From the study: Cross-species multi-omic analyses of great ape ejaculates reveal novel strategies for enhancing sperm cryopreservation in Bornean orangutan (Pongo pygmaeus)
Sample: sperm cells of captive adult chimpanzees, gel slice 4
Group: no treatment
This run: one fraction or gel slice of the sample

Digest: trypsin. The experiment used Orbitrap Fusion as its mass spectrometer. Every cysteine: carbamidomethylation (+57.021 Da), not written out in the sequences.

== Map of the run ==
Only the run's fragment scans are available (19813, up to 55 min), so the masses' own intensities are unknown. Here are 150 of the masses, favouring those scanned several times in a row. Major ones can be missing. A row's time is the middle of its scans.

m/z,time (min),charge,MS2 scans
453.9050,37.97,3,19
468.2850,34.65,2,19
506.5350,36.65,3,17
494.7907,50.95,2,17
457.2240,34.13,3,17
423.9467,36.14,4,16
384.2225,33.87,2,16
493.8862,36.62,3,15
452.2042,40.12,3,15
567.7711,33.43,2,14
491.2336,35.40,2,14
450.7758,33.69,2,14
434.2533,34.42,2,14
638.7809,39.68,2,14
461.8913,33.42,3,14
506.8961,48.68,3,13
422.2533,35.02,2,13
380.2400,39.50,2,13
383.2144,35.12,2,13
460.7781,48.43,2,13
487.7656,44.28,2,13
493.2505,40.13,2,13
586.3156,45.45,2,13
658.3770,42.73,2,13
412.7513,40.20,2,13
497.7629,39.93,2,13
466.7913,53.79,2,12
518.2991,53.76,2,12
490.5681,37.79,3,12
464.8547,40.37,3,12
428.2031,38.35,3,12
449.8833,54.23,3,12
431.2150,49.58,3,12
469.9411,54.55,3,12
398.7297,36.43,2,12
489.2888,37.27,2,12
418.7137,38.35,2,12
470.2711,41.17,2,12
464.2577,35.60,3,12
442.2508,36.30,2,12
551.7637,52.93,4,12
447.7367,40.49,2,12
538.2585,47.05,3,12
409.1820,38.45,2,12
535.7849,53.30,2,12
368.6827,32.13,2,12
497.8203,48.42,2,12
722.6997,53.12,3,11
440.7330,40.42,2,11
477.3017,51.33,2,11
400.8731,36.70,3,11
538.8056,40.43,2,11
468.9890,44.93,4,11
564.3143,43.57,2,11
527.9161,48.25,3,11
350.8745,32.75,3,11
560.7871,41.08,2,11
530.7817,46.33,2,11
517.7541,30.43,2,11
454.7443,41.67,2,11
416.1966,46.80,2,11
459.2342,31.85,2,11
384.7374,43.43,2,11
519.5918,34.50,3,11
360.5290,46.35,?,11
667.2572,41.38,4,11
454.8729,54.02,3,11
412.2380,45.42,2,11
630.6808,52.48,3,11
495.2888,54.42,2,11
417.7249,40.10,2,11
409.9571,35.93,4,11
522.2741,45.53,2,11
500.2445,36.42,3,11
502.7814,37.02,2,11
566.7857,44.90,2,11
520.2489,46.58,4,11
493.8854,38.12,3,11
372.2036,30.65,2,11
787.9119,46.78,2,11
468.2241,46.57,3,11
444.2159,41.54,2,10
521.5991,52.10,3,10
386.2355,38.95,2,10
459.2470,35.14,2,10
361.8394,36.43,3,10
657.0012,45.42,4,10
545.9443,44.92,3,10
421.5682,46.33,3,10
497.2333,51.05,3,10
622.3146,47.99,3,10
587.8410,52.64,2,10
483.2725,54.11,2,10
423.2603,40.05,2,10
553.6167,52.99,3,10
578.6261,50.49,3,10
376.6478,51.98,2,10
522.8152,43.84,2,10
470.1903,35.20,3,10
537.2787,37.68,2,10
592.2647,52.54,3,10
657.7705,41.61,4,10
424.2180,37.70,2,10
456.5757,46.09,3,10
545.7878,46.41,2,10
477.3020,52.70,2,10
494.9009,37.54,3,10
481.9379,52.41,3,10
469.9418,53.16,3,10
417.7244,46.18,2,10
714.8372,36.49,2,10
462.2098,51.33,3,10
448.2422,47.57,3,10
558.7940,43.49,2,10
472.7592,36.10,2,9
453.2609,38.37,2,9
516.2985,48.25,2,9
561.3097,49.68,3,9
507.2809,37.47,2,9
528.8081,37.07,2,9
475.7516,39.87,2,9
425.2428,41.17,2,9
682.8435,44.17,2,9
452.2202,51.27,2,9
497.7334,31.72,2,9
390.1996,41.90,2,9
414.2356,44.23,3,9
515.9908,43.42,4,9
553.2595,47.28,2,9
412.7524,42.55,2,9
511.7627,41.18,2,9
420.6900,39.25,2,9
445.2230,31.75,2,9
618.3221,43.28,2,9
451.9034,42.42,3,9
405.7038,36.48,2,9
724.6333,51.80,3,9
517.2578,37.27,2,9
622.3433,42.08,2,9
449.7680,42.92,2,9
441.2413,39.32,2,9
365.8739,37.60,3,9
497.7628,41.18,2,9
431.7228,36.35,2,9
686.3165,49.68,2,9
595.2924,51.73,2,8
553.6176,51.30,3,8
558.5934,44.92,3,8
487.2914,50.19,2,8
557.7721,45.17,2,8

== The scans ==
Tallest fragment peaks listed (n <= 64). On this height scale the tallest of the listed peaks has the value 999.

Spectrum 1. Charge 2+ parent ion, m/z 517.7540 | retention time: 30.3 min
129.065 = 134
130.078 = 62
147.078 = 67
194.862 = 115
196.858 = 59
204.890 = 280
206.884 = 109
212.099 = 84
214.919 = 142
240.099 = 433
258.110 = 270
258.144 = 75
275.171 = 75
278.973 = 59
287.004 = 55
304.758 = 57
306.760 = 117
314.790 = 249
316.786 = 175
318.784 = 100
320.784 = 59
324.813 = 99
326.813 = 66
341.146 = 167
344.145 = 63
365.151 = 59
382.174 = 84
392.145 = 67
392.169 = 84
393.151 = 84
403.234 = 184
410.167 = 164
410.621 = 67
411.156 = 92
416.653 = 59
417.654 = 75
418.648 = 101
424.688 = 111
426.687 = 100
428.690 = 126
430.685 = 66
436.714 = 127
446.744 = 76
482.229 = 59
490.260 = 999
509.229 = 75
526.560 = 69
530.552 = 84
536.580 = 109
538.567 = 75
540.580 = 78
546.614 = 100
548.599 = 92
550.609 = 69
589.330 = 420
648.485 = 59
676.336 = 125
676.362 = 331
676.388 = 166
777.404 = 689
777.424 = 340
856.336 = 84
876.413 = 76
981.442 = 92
Peak identities: 129.065 -> int. GA | 240.099 -> b2-H2O+ | 258.110 -> b2+ | 258.144 -> y2-NH3+ | 275.171 -> y2+ | 341.146 -> b3-H2O+ | 403.234 -> y4+ | 490.260 -> y5+ | 589.330 -> y6+ | 676.362 -> y7+ | 777.404 -> y8+
Matches:
- EQTSVSGAQK, high
Protein: Semenogelin I isoform a preproprotein (SEMG1, A4K2P2)

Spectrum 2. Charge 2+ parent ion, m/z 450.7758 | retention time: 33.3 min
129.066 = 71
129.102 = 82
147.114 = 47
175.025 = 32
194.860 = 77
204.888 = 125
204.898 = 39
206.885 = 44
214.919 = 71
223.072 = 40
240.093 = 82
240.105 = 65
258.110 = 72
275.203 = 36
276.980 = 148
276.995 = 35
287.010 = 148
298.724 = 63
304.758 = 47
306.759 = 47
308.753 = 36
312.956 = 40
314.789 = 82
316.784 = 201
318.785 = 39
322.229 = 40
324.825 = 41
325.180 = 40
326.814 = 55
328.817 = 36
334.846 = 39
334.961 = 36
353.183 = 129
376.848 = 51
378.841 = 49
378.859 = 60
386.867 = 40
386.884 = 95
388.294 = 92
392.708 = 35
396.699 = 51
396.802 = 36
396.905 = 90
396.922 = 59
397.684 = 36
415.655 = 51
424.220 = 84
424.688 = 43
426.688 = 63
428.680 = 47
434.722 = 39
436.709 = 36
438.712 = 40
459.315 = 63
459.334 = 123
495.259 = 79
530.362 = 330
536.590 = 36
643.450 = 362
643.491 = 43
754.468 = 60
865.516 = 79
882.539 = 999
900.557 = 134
Peak identities: 129.102 -> y1-H2O+ | 147.114 -> y1+ | 240.093 -> b2-H2O+ | 258.110 -> b2+ | 275.203 -> y2+ | 322.229 -> y6++ | 353.183 -> b3-H2O+ | 388.294 -> y3+ | 424.220 -> b4-H2O+ | 459.334 -> y4+ | 495.259 -> b5-H2O+ | 530.362 -> y5+ | 643.450 -> y6+ | 754.468 -> y7-NH3+ | 900.557 -> precursor+
Matches:
- EQLAALKK, high
Protein: ATPase inhibitor, mitochondrial (ATP5IF1, H2PYG9)

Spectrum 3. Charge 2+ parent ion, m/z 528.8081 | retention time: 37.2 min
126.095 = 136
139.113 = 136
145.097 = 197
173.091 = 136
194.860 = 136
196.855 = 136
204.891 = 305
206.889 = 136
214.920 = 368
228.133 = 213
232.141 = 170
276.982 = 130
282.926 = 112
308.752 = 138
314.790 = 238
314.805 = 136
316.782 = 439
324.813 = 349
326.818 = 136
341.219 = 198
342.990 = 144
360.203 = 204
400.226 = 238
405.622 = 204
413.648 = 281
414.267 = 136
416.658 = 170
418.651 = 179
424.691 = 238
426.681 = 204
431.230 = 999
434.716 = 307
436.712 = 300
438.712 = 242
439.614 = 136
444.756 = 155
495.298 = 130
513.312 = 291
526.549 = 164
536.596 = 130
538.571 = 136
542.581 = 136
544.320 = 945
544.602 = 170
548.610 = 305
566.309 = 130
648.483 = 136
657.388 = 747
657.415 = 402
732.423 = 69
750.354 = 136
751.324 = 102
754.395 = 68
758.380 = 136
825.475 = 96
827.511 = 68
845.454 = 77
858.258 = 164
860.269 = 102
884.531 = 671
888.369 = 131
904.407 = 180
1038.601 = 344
Peak identities: 232.141 -> y2+ | 360.203 -> y3+ | 400.226 -> b4+ | 414.267 -> y8++ | 495.298 -> b5-H2O+ | 513.312 -> b5+ | 544.320 -> y5+ | 657.415 -> y6+ | 825.475 -> b8+ | 827.511 -> y8+
Matches:
- QTIGLALQGR, fairly high
Protein: ATP-dependent RNA helicase (A0A2I3SN05)

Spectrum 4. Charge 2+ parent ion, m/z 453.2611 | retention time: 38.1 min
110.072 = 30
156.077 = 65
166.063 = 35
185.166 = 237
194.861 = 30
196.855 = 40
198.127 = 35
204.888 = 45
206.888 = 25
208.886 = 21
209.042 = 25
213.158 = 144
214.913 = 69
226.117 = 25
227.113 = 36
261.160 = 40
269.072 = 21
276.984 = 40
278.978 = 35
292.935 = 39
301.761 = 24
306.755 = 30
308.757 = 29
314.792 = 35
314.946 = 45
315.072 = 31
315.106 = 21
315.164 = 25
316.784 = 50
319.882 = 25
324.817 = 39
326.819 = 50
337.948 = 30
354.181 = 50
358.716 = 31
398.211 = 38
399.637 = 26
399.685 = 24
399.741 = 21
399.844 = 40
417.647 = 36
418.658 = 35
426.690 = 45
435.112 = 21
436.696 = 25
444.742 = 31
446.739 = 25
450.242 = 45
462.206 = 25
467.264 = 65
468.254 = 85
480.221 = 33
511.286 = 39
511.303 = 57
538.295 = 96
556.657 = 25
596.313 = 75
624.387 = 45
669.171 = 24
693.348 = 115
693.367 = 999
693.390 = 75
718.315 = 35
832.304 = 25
Peak identities: 110.072 -> imm. H | 156.077 -> y1+ | 185.166 -> a2+ | 213.158 -> b2+ | 226.117 -> y4-NH3++ | 227.113 -> y2+ | 450.242 -> y4-H2O+ | 468.254 -> y4+ | 538.295 -> int. PQQLA | 596.313 -> y5+ | 693.367 -> y6+
Matches:
- LVPQQLAH, high
Protein: Cytochrome c oxidase subunit 5B, mitochondrial (COX5B, H2QIE1)

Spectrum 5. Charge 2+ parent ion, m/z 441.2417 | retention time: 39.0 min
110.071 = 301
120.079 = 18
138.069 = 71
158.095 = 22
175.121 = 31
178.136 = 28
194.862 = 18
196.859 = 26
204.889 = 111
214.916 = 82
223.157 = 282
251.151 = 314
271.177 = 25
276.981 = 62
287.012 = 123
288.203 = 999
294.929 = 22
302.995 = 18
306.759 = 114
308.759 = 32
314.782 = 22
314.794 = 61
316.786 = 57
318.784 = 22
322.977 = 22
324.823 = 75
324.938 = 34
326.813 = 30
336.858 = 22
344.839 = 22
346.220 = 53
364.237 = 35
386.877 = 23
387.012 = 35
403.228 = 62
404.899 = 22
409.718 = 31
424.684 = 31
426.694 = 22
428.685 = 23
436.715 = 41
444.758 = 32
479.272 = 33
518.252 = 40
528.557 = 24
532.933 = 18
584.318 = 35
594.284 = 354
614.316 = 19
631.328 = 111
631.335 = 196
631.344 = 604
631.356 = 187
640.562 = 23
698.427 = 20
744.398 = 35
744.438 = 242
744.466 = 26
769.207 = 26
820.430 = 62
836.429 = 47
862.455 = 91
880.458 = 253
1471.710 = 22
Peak identities: 110.071 -> imm. H | 158.095 -> y1-NH3+ | 175.121 -> y1+ | 223.157 -> a2+ | 251.151 -> b2+ | 271.177 -> y2-NH3+ | 288.203 -> y2+ | 346.220 -> b3-H2O+ | 364.237 -> b3+ | 403.228 -> y3+ | 518.252 -> y4+ | 594.284 -> b5+ | 614.316 -> y5-NH3+ | 631.344 -> y5+ | 744.438 -> y6+
Matches:
- HILDDIR, high
Protein: SPACA5 isoform 1 (CK820_G0053149, A0A663D795)

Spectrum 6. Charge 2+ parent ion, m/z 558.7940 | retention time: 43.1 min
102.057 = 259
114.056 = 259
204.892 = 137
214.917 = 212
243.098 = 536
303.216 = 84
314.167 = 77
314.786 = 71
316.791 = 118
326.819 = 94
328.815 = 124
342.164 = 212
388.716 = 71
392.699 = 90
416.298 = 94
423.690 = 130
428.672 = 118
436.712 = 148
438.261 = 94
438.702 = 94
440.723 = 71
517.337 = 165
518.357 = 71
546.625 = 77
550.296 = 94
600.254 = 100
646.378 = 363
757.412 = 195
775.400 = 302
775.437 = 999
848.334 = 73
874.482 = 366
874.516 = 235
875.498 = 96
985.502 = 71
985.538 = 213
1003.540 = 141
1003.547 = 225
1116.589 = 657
Peak identities: 102.057 -> imm. E | 114.056 -> b1+ | 243.098 -> b2+ | 303.216 -> y2+ | 314.167 -> a3+ | 342.164 -> b3+ | 416.298 -> y3+ | 517.337 -> y4+ | 550.296 -> precursor-NH3++ | 600.254 -> b5+ | 646.378 -> y5+ | 757.412 -> y6-H2O+ | 775.437 -> y6+ | 874.482 -> y7+ | 985.538 -> y8-H2O+ | 1003.540 -> y8+ | 1116.589 -> precursor+
Matches:
- [+42.0106]-AEVEETLKR, high
Protein: DYNLRB1 isoform 4 (DYNLRB1, A0A6D2XU97)

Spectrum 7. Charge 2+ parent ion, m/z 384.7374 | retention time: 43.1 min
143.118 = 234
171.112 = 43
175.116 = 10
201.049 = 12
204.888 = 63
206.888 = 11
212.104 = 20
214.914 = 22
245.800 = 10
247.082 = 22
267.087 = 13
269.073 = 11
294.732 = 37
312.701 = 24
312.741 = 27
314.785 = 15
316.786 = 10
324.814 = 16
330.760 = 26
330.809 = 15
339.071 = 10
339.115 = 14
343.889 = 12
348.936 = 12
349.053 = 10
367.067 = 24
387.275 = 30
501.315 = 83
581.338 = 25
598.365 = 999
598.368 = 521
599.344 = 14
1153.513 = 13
Peak identities: 143.118 -> a2+ | 171.112 -> b2+ | 175.116 -> y1+ | 387.275 -> y3+ | 501.315 -> y4+ | 581.338 -> y5-NH3+ | 598.368 -> y5+
Matches:
- GIPNVLR, fairly high
Protein: Cytochrome b-c1 complex subunit 8 (UQCRQ, H2QRH0)

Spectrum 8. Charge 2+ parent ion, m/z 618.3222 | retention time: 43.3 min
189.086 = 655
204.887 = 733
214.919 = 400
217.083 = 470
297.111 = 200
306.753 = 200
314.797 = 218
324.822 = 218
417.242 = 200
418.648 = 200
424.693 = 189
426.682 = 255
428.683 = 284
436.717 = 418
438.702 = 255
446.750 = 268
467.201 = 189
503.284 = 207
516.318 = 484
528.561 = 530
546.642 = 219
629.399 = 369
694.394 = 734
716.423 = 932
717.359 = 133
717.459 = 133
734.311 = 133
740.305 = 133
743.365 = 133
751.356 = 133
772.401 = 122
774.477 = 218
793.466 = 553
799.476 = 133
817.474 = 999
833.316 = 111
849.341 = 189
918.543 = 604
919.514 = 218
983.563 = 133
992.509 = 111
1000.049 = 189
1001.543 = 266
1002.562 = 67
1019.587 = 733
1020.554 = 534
Peak identities: 189.086 -> a2+ | 217.083 -> b2+ | 417.242 -> y3+ | 516.318 -> y4+ | 629.399 -> y5+ | 716.423 -> y6+ | 799.476 -> y7-H2O+ | 817.474 -> y7+ | 918.543 -> y8+ | 1001.543 -> y9-H2O+ | 1002.562 -> y9-NH3+ | 1019.587 -> y9+
Matches:
- SETTTSLVLER, high
Protein: Single-stranded DNA-binding protein, mitochondrial (SSBP1, A0A2I3SF09)

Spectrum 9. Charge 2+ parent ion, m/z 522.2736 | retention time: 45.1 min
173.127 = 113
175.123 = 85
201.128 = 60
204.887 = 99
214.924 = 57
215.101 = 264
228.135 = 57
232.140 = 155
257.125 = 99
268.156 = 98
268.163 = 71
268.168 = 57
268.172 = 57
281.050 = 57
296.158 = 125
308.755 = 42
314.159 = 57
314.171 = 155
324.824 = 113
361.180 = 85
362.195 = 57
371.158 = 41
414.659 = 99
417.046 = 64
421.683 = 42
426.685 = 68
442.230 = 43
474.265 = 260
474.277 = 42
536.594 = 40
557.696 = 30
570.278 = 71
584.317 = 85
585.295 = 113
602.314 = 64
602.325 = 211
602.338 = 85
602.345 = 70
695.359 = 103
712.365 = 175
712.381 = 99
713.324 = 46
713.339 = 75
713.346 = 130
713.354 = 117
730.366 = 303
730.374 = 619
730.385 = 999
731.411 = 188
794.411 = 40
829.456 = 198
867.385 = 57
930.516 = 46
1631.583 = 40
Peak identities: 215.101 -> b2+ | 228.135 -> int. VQ | 232.140 -> y2+ | 257.125 -> int. QQ | 296.158 -> b3-H2O+ | 314.171 -> b3+ | 361.180 -> y3+ | 442.230 -> b4+ | 474.265 -> y4+ | 570.278 -> b5+ | 584.317 -> y5-H2O+ | 585.295 -> y5-NH3+ | 602.325 -> y5+ | 712.381 -> y6-H2O+ | 713.354 -> y6-NH3+ | 730.385 -> y6+ | 794.411 -> b7-H2O+ | 829.456 -> y7+ | 930.516 -> y8+
Matches:
- [+42.0106]-ATVQQLEGR, high
Protein: Fatty acid binding protein 5 (FABP5, H2QWC3)

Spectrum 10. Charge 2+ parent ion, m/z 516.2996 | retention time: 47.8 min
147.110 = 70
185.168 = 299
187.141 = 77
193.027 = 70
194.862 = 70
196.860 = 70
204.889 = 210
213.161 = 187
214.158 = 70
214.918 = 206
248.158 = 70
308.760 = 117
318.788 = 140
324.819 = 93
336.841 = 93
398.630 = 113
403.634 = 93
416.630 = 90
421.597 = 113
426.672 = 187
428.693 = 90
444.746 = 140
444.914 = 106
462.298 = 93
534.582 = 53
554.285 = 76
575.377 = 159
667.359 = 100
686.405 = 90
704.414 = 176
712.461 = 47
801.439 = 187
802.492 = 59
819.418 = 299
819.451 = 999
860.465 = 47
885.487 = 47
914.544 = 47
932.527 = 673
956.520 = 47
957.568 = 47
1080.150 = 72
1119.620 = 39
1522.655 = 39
Peak identities: 185.168 -> a2+ | 213.161 -> b2+ | 248.158 -> y2+ | 462.298 -> y4+ | 575.377 -> y5+ | 686.405 -> y6-H2O+ | 704.414 -> y6+ | 801.439 -> y7-H2O+ | 819.451 -> y7+ | 885.487 -> b8+ | 932.527 -> y8+
Matches:
- VLDELTLTK, high
Protein: Keratin, type I cytoskeletal 10 (KRT10, H2QCX3) (or a close relative)

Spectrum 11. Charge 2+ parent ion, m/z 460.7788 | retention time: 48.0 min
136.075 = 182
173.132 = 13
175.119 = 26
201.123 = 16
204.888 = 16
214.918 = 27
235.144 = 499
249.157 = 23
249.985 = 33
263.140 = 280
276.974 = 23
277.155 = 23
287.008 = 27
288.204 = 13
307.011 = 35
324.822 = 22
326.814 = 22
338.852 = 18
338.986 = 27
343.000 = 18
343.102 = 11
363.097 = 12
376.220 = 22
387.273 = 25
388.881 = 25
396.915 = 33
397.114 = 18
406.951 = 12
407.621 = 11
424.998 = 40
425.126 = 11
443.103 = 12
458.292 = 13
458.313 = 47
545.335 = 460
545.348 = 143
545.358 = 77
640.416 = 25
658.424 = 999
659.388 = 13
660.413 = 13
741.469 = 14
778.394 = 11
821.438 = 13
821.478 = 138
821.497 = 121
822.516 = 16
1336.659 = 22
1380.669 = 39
Peak identities: 136.075 -> imm. Y | 175.119 -> y1+ | 201.123 -> int. IS | 235.144 -> a2+ | 263.140 -> b2+ | 277.155 -> int. YI | 288.204 -> y2+ | 376.220 -> b3+ | 387.273 -> y3+ | 458.313 -> y4+ | 545.335 -> y5+ | 640.416 -> y6-H2O+ | 658.424 -> y6+ | 821.497 -> y7+
Matches:
- VYISAVLR, high
Protein: Profilin (PFN3, A0A2I3RE90)

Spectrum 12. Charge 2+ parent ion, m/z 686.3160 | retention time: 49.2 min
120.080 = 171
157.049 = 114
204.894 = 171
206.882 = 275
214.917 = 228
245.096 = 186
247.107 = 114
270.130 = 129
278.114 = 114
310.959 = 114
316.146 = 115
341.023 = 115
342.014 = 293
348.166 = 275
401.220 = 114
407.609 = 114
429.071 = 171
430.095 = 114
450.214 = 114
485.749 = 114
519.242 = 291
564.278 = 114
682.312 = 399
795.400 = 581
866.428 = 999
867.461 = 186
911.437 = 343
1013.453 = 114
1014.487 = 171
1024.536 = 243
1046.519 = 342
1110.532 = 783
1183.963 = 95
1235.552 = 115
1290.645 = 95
Peak identities: 120.080 -> imm. F | 245.096 -> b2-NH3+ | 519.242 -> y4+ | 682.312 -> y5+ | 795.400 -> y6+ | 866.428 -> y7+ | 1013.453 -> y8+ | 1046.519 -> y9-CH4SO+ | 1110.532 -> y9+
Matches:
- FNPM[+15.9949]AIYENTR, high
Protein: LYZL4 isoform 1 (LYZL4, A0A663DGK7)

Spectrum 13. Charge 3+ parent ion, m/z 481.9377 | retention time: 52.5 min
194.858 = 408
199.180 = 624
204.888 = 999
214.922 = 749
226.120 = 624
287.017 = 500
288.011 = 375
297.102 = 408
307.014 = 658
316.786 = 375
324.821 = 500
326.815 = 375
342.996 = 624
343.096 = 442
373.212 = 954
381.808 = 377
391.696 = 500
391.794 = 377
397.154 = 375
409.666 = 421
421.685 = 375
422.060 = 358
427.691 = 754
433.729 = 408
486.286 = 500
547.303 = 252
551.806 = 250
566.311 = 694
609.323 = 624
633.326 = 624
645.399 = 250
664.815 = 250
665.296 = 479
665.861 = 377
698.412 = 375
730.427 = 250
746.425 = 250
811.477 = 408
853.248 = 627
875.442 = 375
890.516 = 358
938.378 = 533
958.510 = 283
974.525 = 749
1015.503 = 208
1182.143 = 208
Peak identities: 199.180 -> a2+ | 373.212 -> y3+ | 486.286 -> y4+ | 551.806 -> y9++ | 609.323 -> y10++ | 633.326 -> y5+ | 665.861 -> y11++ | 698.412 -> b6+ | 746.425 -> y6+ | 811.477 -> b7+ | 875.442 -> y7+ | 958.510 -> b8+ | 974.525 -> y8+
Matches:
- LLDKVELM[+15.9949]LPEK, high
Protein: Mitochondrial pyruvate carrier (MPC2, A0A6D2WDW6)

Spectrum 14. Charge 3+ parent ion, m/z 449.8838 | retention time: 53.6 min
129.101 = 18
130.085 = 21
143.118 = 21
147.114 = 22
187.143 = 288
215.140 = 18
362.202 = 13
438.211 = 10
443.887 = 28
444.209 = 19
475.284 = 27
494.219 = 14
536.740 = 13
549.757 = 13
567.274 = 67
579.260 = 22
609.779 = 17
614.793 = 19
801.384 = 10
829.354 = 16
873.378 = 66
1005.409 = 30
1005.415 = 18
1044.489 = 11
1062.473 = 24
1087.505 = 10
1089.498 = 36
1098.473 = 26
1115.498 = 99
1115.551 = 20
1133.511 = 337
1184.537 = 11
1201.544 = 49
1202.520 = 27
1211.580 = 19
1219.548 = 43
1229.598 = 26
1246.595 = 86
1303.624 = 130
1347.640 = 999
Peak identities: 129.101 -> y1-H2O+ | 130.085 -> y1-NH3+ | 147.114 -> y1+ | 187.143 -> a2+ | 215.140 -> b2+ | 362.202 -> y3+ | 443.887 -> precursor-H2O+++ | 444.209 -> precursor-NH3+++ | 475.284 -> y4+ | 614.793 -> y11-H2O++ | 873.378 -> b8+ | 1062.473 -> y9+ | 1087.505 -> b10+ | 1115.498 -> y10-H2O+ | 1133.511 -> y10+ | 1184.537 -> b11-NH3+ | 1201.544 -> b11+ | 1246.595 -> y11+ | 1347.640 -> precursor+
Matches:
- TLAFTSVDLTNK with a calcium ion in place of two protons (+37.947 Da); the site is not settled, fairly high
Protein: Acyl-coenzyme A thioesterase 13 (ACOT13, H2QSD9)

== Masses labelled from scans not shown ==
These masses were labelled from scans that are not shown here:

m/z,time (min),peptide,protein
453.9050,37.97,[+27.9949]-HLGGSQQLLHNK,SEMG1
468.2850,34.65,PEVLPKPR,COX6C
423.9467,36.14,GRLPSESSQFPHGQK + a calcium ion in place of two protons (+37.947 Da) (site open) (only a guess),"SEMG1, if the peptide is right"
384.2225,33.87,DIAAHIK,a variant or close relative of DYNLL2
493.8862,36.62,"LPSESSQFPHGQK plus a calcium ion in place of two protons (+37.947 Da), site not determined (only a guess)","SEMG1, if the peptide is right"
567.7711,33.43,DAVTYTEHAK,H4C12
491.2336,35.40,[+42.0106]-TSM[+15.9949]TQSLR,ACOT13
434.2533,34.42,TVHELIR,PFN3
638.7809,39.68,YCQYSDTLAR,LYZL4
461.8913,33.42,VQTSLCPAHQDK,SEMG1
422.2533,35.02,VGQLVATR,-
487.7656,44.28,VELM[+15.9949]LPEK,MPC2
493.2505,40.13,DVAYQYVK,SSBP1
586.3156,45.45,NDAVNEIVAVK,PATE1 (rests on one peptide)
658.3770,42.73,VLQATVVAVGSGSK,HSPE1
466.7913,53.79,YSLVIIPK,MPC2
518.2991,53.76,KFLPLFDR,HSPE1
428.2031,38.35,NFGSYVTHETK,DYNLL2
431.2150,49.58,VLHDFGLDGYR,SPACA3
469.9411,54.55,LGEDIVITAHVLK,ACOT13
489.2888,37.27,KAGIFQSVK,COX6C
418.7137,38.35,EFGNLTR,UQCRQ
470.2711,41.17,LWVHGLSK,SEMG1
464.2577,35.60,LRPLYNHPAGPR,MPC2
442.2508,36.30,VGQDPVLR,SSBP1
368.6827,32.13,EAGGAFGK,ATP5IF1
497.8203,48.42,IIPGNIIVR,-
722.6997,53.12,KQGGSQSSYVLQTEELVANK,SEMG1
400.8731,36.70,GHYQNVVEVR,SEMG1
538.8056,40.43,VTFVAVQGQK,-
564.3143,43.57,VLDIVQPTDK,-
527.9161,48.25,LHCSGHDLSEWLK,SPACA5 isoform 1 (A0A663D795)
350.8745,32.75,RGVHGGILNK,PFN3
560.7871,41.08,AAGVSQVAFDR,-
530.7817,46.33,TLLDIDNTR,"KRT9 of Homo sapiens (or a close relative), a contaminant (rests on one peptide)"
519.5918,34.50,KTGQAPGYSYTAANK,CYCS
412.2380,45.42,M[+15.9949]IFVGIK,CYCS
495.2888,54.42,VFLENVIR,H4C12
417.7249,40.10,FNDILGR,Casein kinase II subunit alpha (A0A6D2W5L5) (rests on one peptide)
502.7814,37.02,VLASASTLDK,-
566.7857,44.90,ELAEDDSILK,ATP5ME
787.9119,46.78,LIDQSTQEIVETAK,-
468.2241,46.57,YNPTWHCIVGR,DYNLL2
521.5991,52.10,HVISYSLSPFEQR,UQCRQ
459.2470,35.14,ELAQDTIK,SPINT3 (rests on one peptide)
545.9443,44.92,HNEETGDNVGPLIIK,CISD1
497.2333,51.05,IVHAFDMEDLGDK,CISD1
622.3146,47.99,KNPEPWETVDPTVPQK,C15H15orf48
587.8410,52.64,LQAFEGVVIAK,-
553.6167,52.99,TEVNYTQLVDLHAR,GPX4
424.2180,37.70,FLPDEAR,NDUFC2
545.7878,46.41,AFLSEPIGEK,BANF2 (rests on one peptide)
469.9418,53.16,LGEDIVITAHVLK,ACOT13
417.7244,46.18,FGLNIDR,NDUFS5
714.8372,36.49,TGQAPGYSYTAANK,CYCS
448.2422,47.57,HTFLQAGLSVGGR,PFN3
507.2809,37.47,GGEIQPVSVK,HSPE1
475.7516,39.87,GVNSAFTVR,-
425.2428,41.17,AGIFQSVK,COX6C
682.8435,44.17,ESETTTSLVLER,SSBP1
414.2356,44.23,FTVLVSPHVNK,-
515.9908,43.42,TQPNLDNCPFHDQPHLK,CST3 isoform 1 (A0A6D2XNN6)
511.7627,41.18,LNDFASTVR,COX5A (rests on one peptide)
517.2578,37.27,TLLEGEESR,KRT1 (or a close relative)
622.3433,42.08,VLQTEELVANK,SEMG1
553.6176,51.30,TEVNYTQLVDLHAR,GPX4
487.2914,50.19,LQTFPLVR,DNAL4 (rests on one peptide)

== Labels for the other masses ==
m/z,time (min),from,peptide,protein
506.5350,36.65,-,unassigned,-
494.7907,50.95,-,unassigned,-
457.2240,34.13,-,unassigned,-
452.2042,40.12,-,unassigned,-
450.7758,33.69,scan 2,EQLAALKK,ATP5IF1
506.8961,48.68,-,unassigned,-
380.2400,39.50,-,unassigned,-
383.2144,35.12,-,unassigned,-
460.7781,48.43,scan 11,VYISAVLR,PFN3
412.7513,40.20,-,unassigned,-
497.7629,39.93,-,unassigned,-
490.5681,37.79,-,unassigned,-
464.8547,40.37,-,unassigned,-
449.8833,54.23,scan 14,TLAFTSVDLTNK with a calcium ion in place of two protons (+37.947 Da) (unlocalised),ACOT13
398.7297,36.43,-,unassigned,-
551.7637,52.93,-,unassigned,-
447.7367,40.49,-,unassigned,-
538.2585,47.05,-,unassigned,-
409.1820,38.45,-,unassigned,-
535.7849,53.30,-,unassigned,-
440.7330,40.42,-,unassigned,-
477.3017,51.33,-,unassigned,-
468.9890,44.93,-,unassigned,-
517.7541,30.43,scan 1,EQTSVSGAQK,SEMG1
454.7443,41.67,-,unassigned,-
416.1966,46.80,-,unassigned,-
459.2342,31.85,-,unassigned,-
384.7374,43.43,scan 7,GIPNVLR,UQCRQ
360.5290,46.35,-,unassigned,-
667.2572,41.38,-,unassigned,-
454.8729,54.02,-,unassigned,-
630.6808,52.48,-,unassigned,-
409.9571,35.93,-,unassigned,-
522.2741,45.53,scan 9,[+42.0106]-ATVQQLEGR,FABP5
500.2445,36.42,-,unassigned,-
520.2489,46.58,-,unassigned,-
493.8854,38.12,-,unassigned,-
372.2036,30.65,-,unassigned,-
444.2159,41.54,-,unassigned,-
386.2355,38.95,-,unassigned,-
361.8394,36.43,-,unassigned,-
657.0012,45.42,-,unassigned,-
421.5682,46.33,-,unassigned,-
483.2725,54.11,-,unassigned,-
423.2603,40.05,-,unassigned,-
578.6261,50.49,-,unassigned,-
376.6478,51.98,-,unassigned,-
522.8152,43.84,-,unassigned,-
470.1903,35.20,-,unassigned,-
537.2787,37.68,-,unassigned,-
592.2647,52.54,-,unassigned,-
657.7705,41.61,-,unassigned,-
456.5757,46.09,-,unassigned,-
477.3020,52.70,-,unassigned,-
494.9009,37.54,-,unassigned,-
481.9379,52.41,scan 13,LLDKVELM[+15.9949]LPEK,MPC2
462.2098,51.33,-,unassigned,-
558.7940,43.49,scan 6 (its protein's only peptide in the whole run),[+42.0106]-AEVEETLKR,DYNLRB1 (rests on one peptide)
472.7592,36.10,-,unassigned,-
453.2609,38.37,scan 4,LVPQQLAH,COX5B
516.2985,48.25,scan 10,VLDELTLTK,KRT10 (or a close relative)
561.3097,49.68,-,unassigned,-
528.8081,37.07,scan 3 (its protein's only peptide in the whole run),QTIGLALQGR,ATP-dependent RNA helicase (A0A2I3SN05) (rests on one peptide)
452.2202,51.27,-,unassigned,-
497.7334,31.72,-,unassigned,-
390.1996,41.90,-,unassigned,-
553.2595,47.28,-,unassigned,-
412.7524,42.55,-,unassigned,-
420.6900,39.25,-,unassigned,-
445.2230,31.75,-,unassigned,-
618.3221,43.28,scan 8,SETTTSLVLER,SSBP1
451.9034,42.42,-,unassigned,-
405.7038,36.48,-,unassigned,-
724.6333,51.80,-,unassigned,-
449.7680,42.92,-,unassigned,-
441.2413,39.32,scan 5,HILDDIR,SPACA5 isoform 1 (A0A663D795)
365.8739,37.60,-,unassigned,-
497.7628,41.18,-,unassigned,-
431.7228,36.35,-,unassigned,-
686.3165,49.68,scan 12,FNPM[+15.9949]AIYENTR,LYZL4
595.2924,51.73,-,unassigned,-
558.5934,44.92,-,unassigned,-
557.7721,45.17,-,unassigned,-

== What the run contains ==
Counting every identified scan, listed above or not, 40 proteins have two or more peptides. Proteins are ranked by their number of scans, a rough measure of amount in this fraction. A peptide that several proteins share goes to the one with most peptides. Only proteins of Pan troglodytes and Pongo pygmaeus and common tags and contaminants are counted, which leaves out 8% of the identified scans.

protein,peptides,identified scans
"Semenogelin I isoform a preproprotein (SEMG1, A4K2P2)",18,417
"Acyl-coenzyme A thioesterase 13 (ACOT13, H2QSD9)",5,150
"Trypsin (P00761, Sus scrofa), a common contaminant",4,133
"Histone H4 (H4C12, A0A2I3RAJ6)",7,90
"Cytochrome c oxidase subunit 6C (COX6C, Q7YRK3, Pongo pygmaeus)",6,85
"Profilin (PFN3, A0A2I3RE90)",6,76
"Cytochrome c (CYCS, P99998)",4,73
"Dynein light chain (DYNLL2, H2QDI5)",4,61
"10 kDa heat shock protein, mitochondrial (HSPE1, H2QJ71)",7,60
"Beta-2-microglobulin (B2M, P61770)",2,57
"ATPase inhibitor, mitochondrial (ATP5IF1, H2PYG9)",3,46
"Keratin, type II cytoskeletal 1 (KRT1, A5A6M6)",9,45
"Single-stranded DNA-binding protein, mitochondrial (SSBP1, A0A2I3SF09)",5,42
"Mitochondrial pyruvate carrier (MPC2, A0A6D2WDW6)",4,37
"Fatty acid binding protein 5 (FABP5, H2QWC3)",4,35
"Chromosome 15 C15orf48 homolog (C15H15orf48, A0A2I3SEX6)",3,30
"Cytochrome b-c1 complex subunit 8 (UQCRQ, H2QRH0)",3,28
"Succinate dehydrogenase cytochrome b560 subunit, mitochondrial (SDHC, A0A2I3TEK6)",2,27
"CDGSH iron sulfur domain 1 (CISD1, H2Q1X4)",4,24
"SPACA5 isoform 1 (CK820_G0053149, A0A663D795)",2,24
"Phospholipid hydroperoxide glutathione peroxidase (GPX4, Q4AEH2, Pongo pygmaeus)",2,23
"CST3 isoform 1 (CK820_G0035224, A0A6D2XNN6)",2,23
"Sperm acrosome membrane-associated protein 3 (SPACA3, B6VH76)",2,22
"LYZL4 isoform 1 (LYZL4, A0A663DGK7)",2,22
"ATP synthase F(0) complex subunit e, mitochondrial (ATP5ME, H2QP27)",3,18
"Keratin, type I cytoskeletal 10 (KRT10, H2QCX3)",4,17
"NADH dehydrogenase [ubiquinone] iron-sulfur protein 5 (NDUFS5, Q0MQH4)",2,17
"Histone H2A (H2AB3, H2RHT0)",3,14
"Cytochrome c oxidase subunit 5B, mitochondrial (COX5B, H2QIE1)",3,10
"D-dopachrome tautomerase (DDT, A0A2I3SJP7)",2,8
"Histone H2A (H2AZ1, H2QPY3)",3,7
"NADH dehydrogenase [ubiquinone] 1 subunit C2 (NDUFC2, Q0MQF9)",2,7
"BolA-like protein 2 (BOLA2B, H2QAW9)",3,6
"Nuclear transport factor 2 (NUTF2, A0A6D2X2U0)",2,6
"small monomeric GTPase (RAB2A, G2HDW3)",2,5
"Protein-glutamine gamma-glutamyltransferase 4 (TGM4, Q3I1X6)",2,4
"TCTE3 isoform 1 (CK820_G0049536, A0A6D2X9X3)",2,4
"Chromosome 1 open reading frame 227 (LOC112206444, H2Q143)",2,4
"PATE4 isoform 1 (CK820_G0015499, A0A6D2Y997)",2,4
"Chromosome 14 open reading frame 1 (ERG28, H2Q8N3)",2,2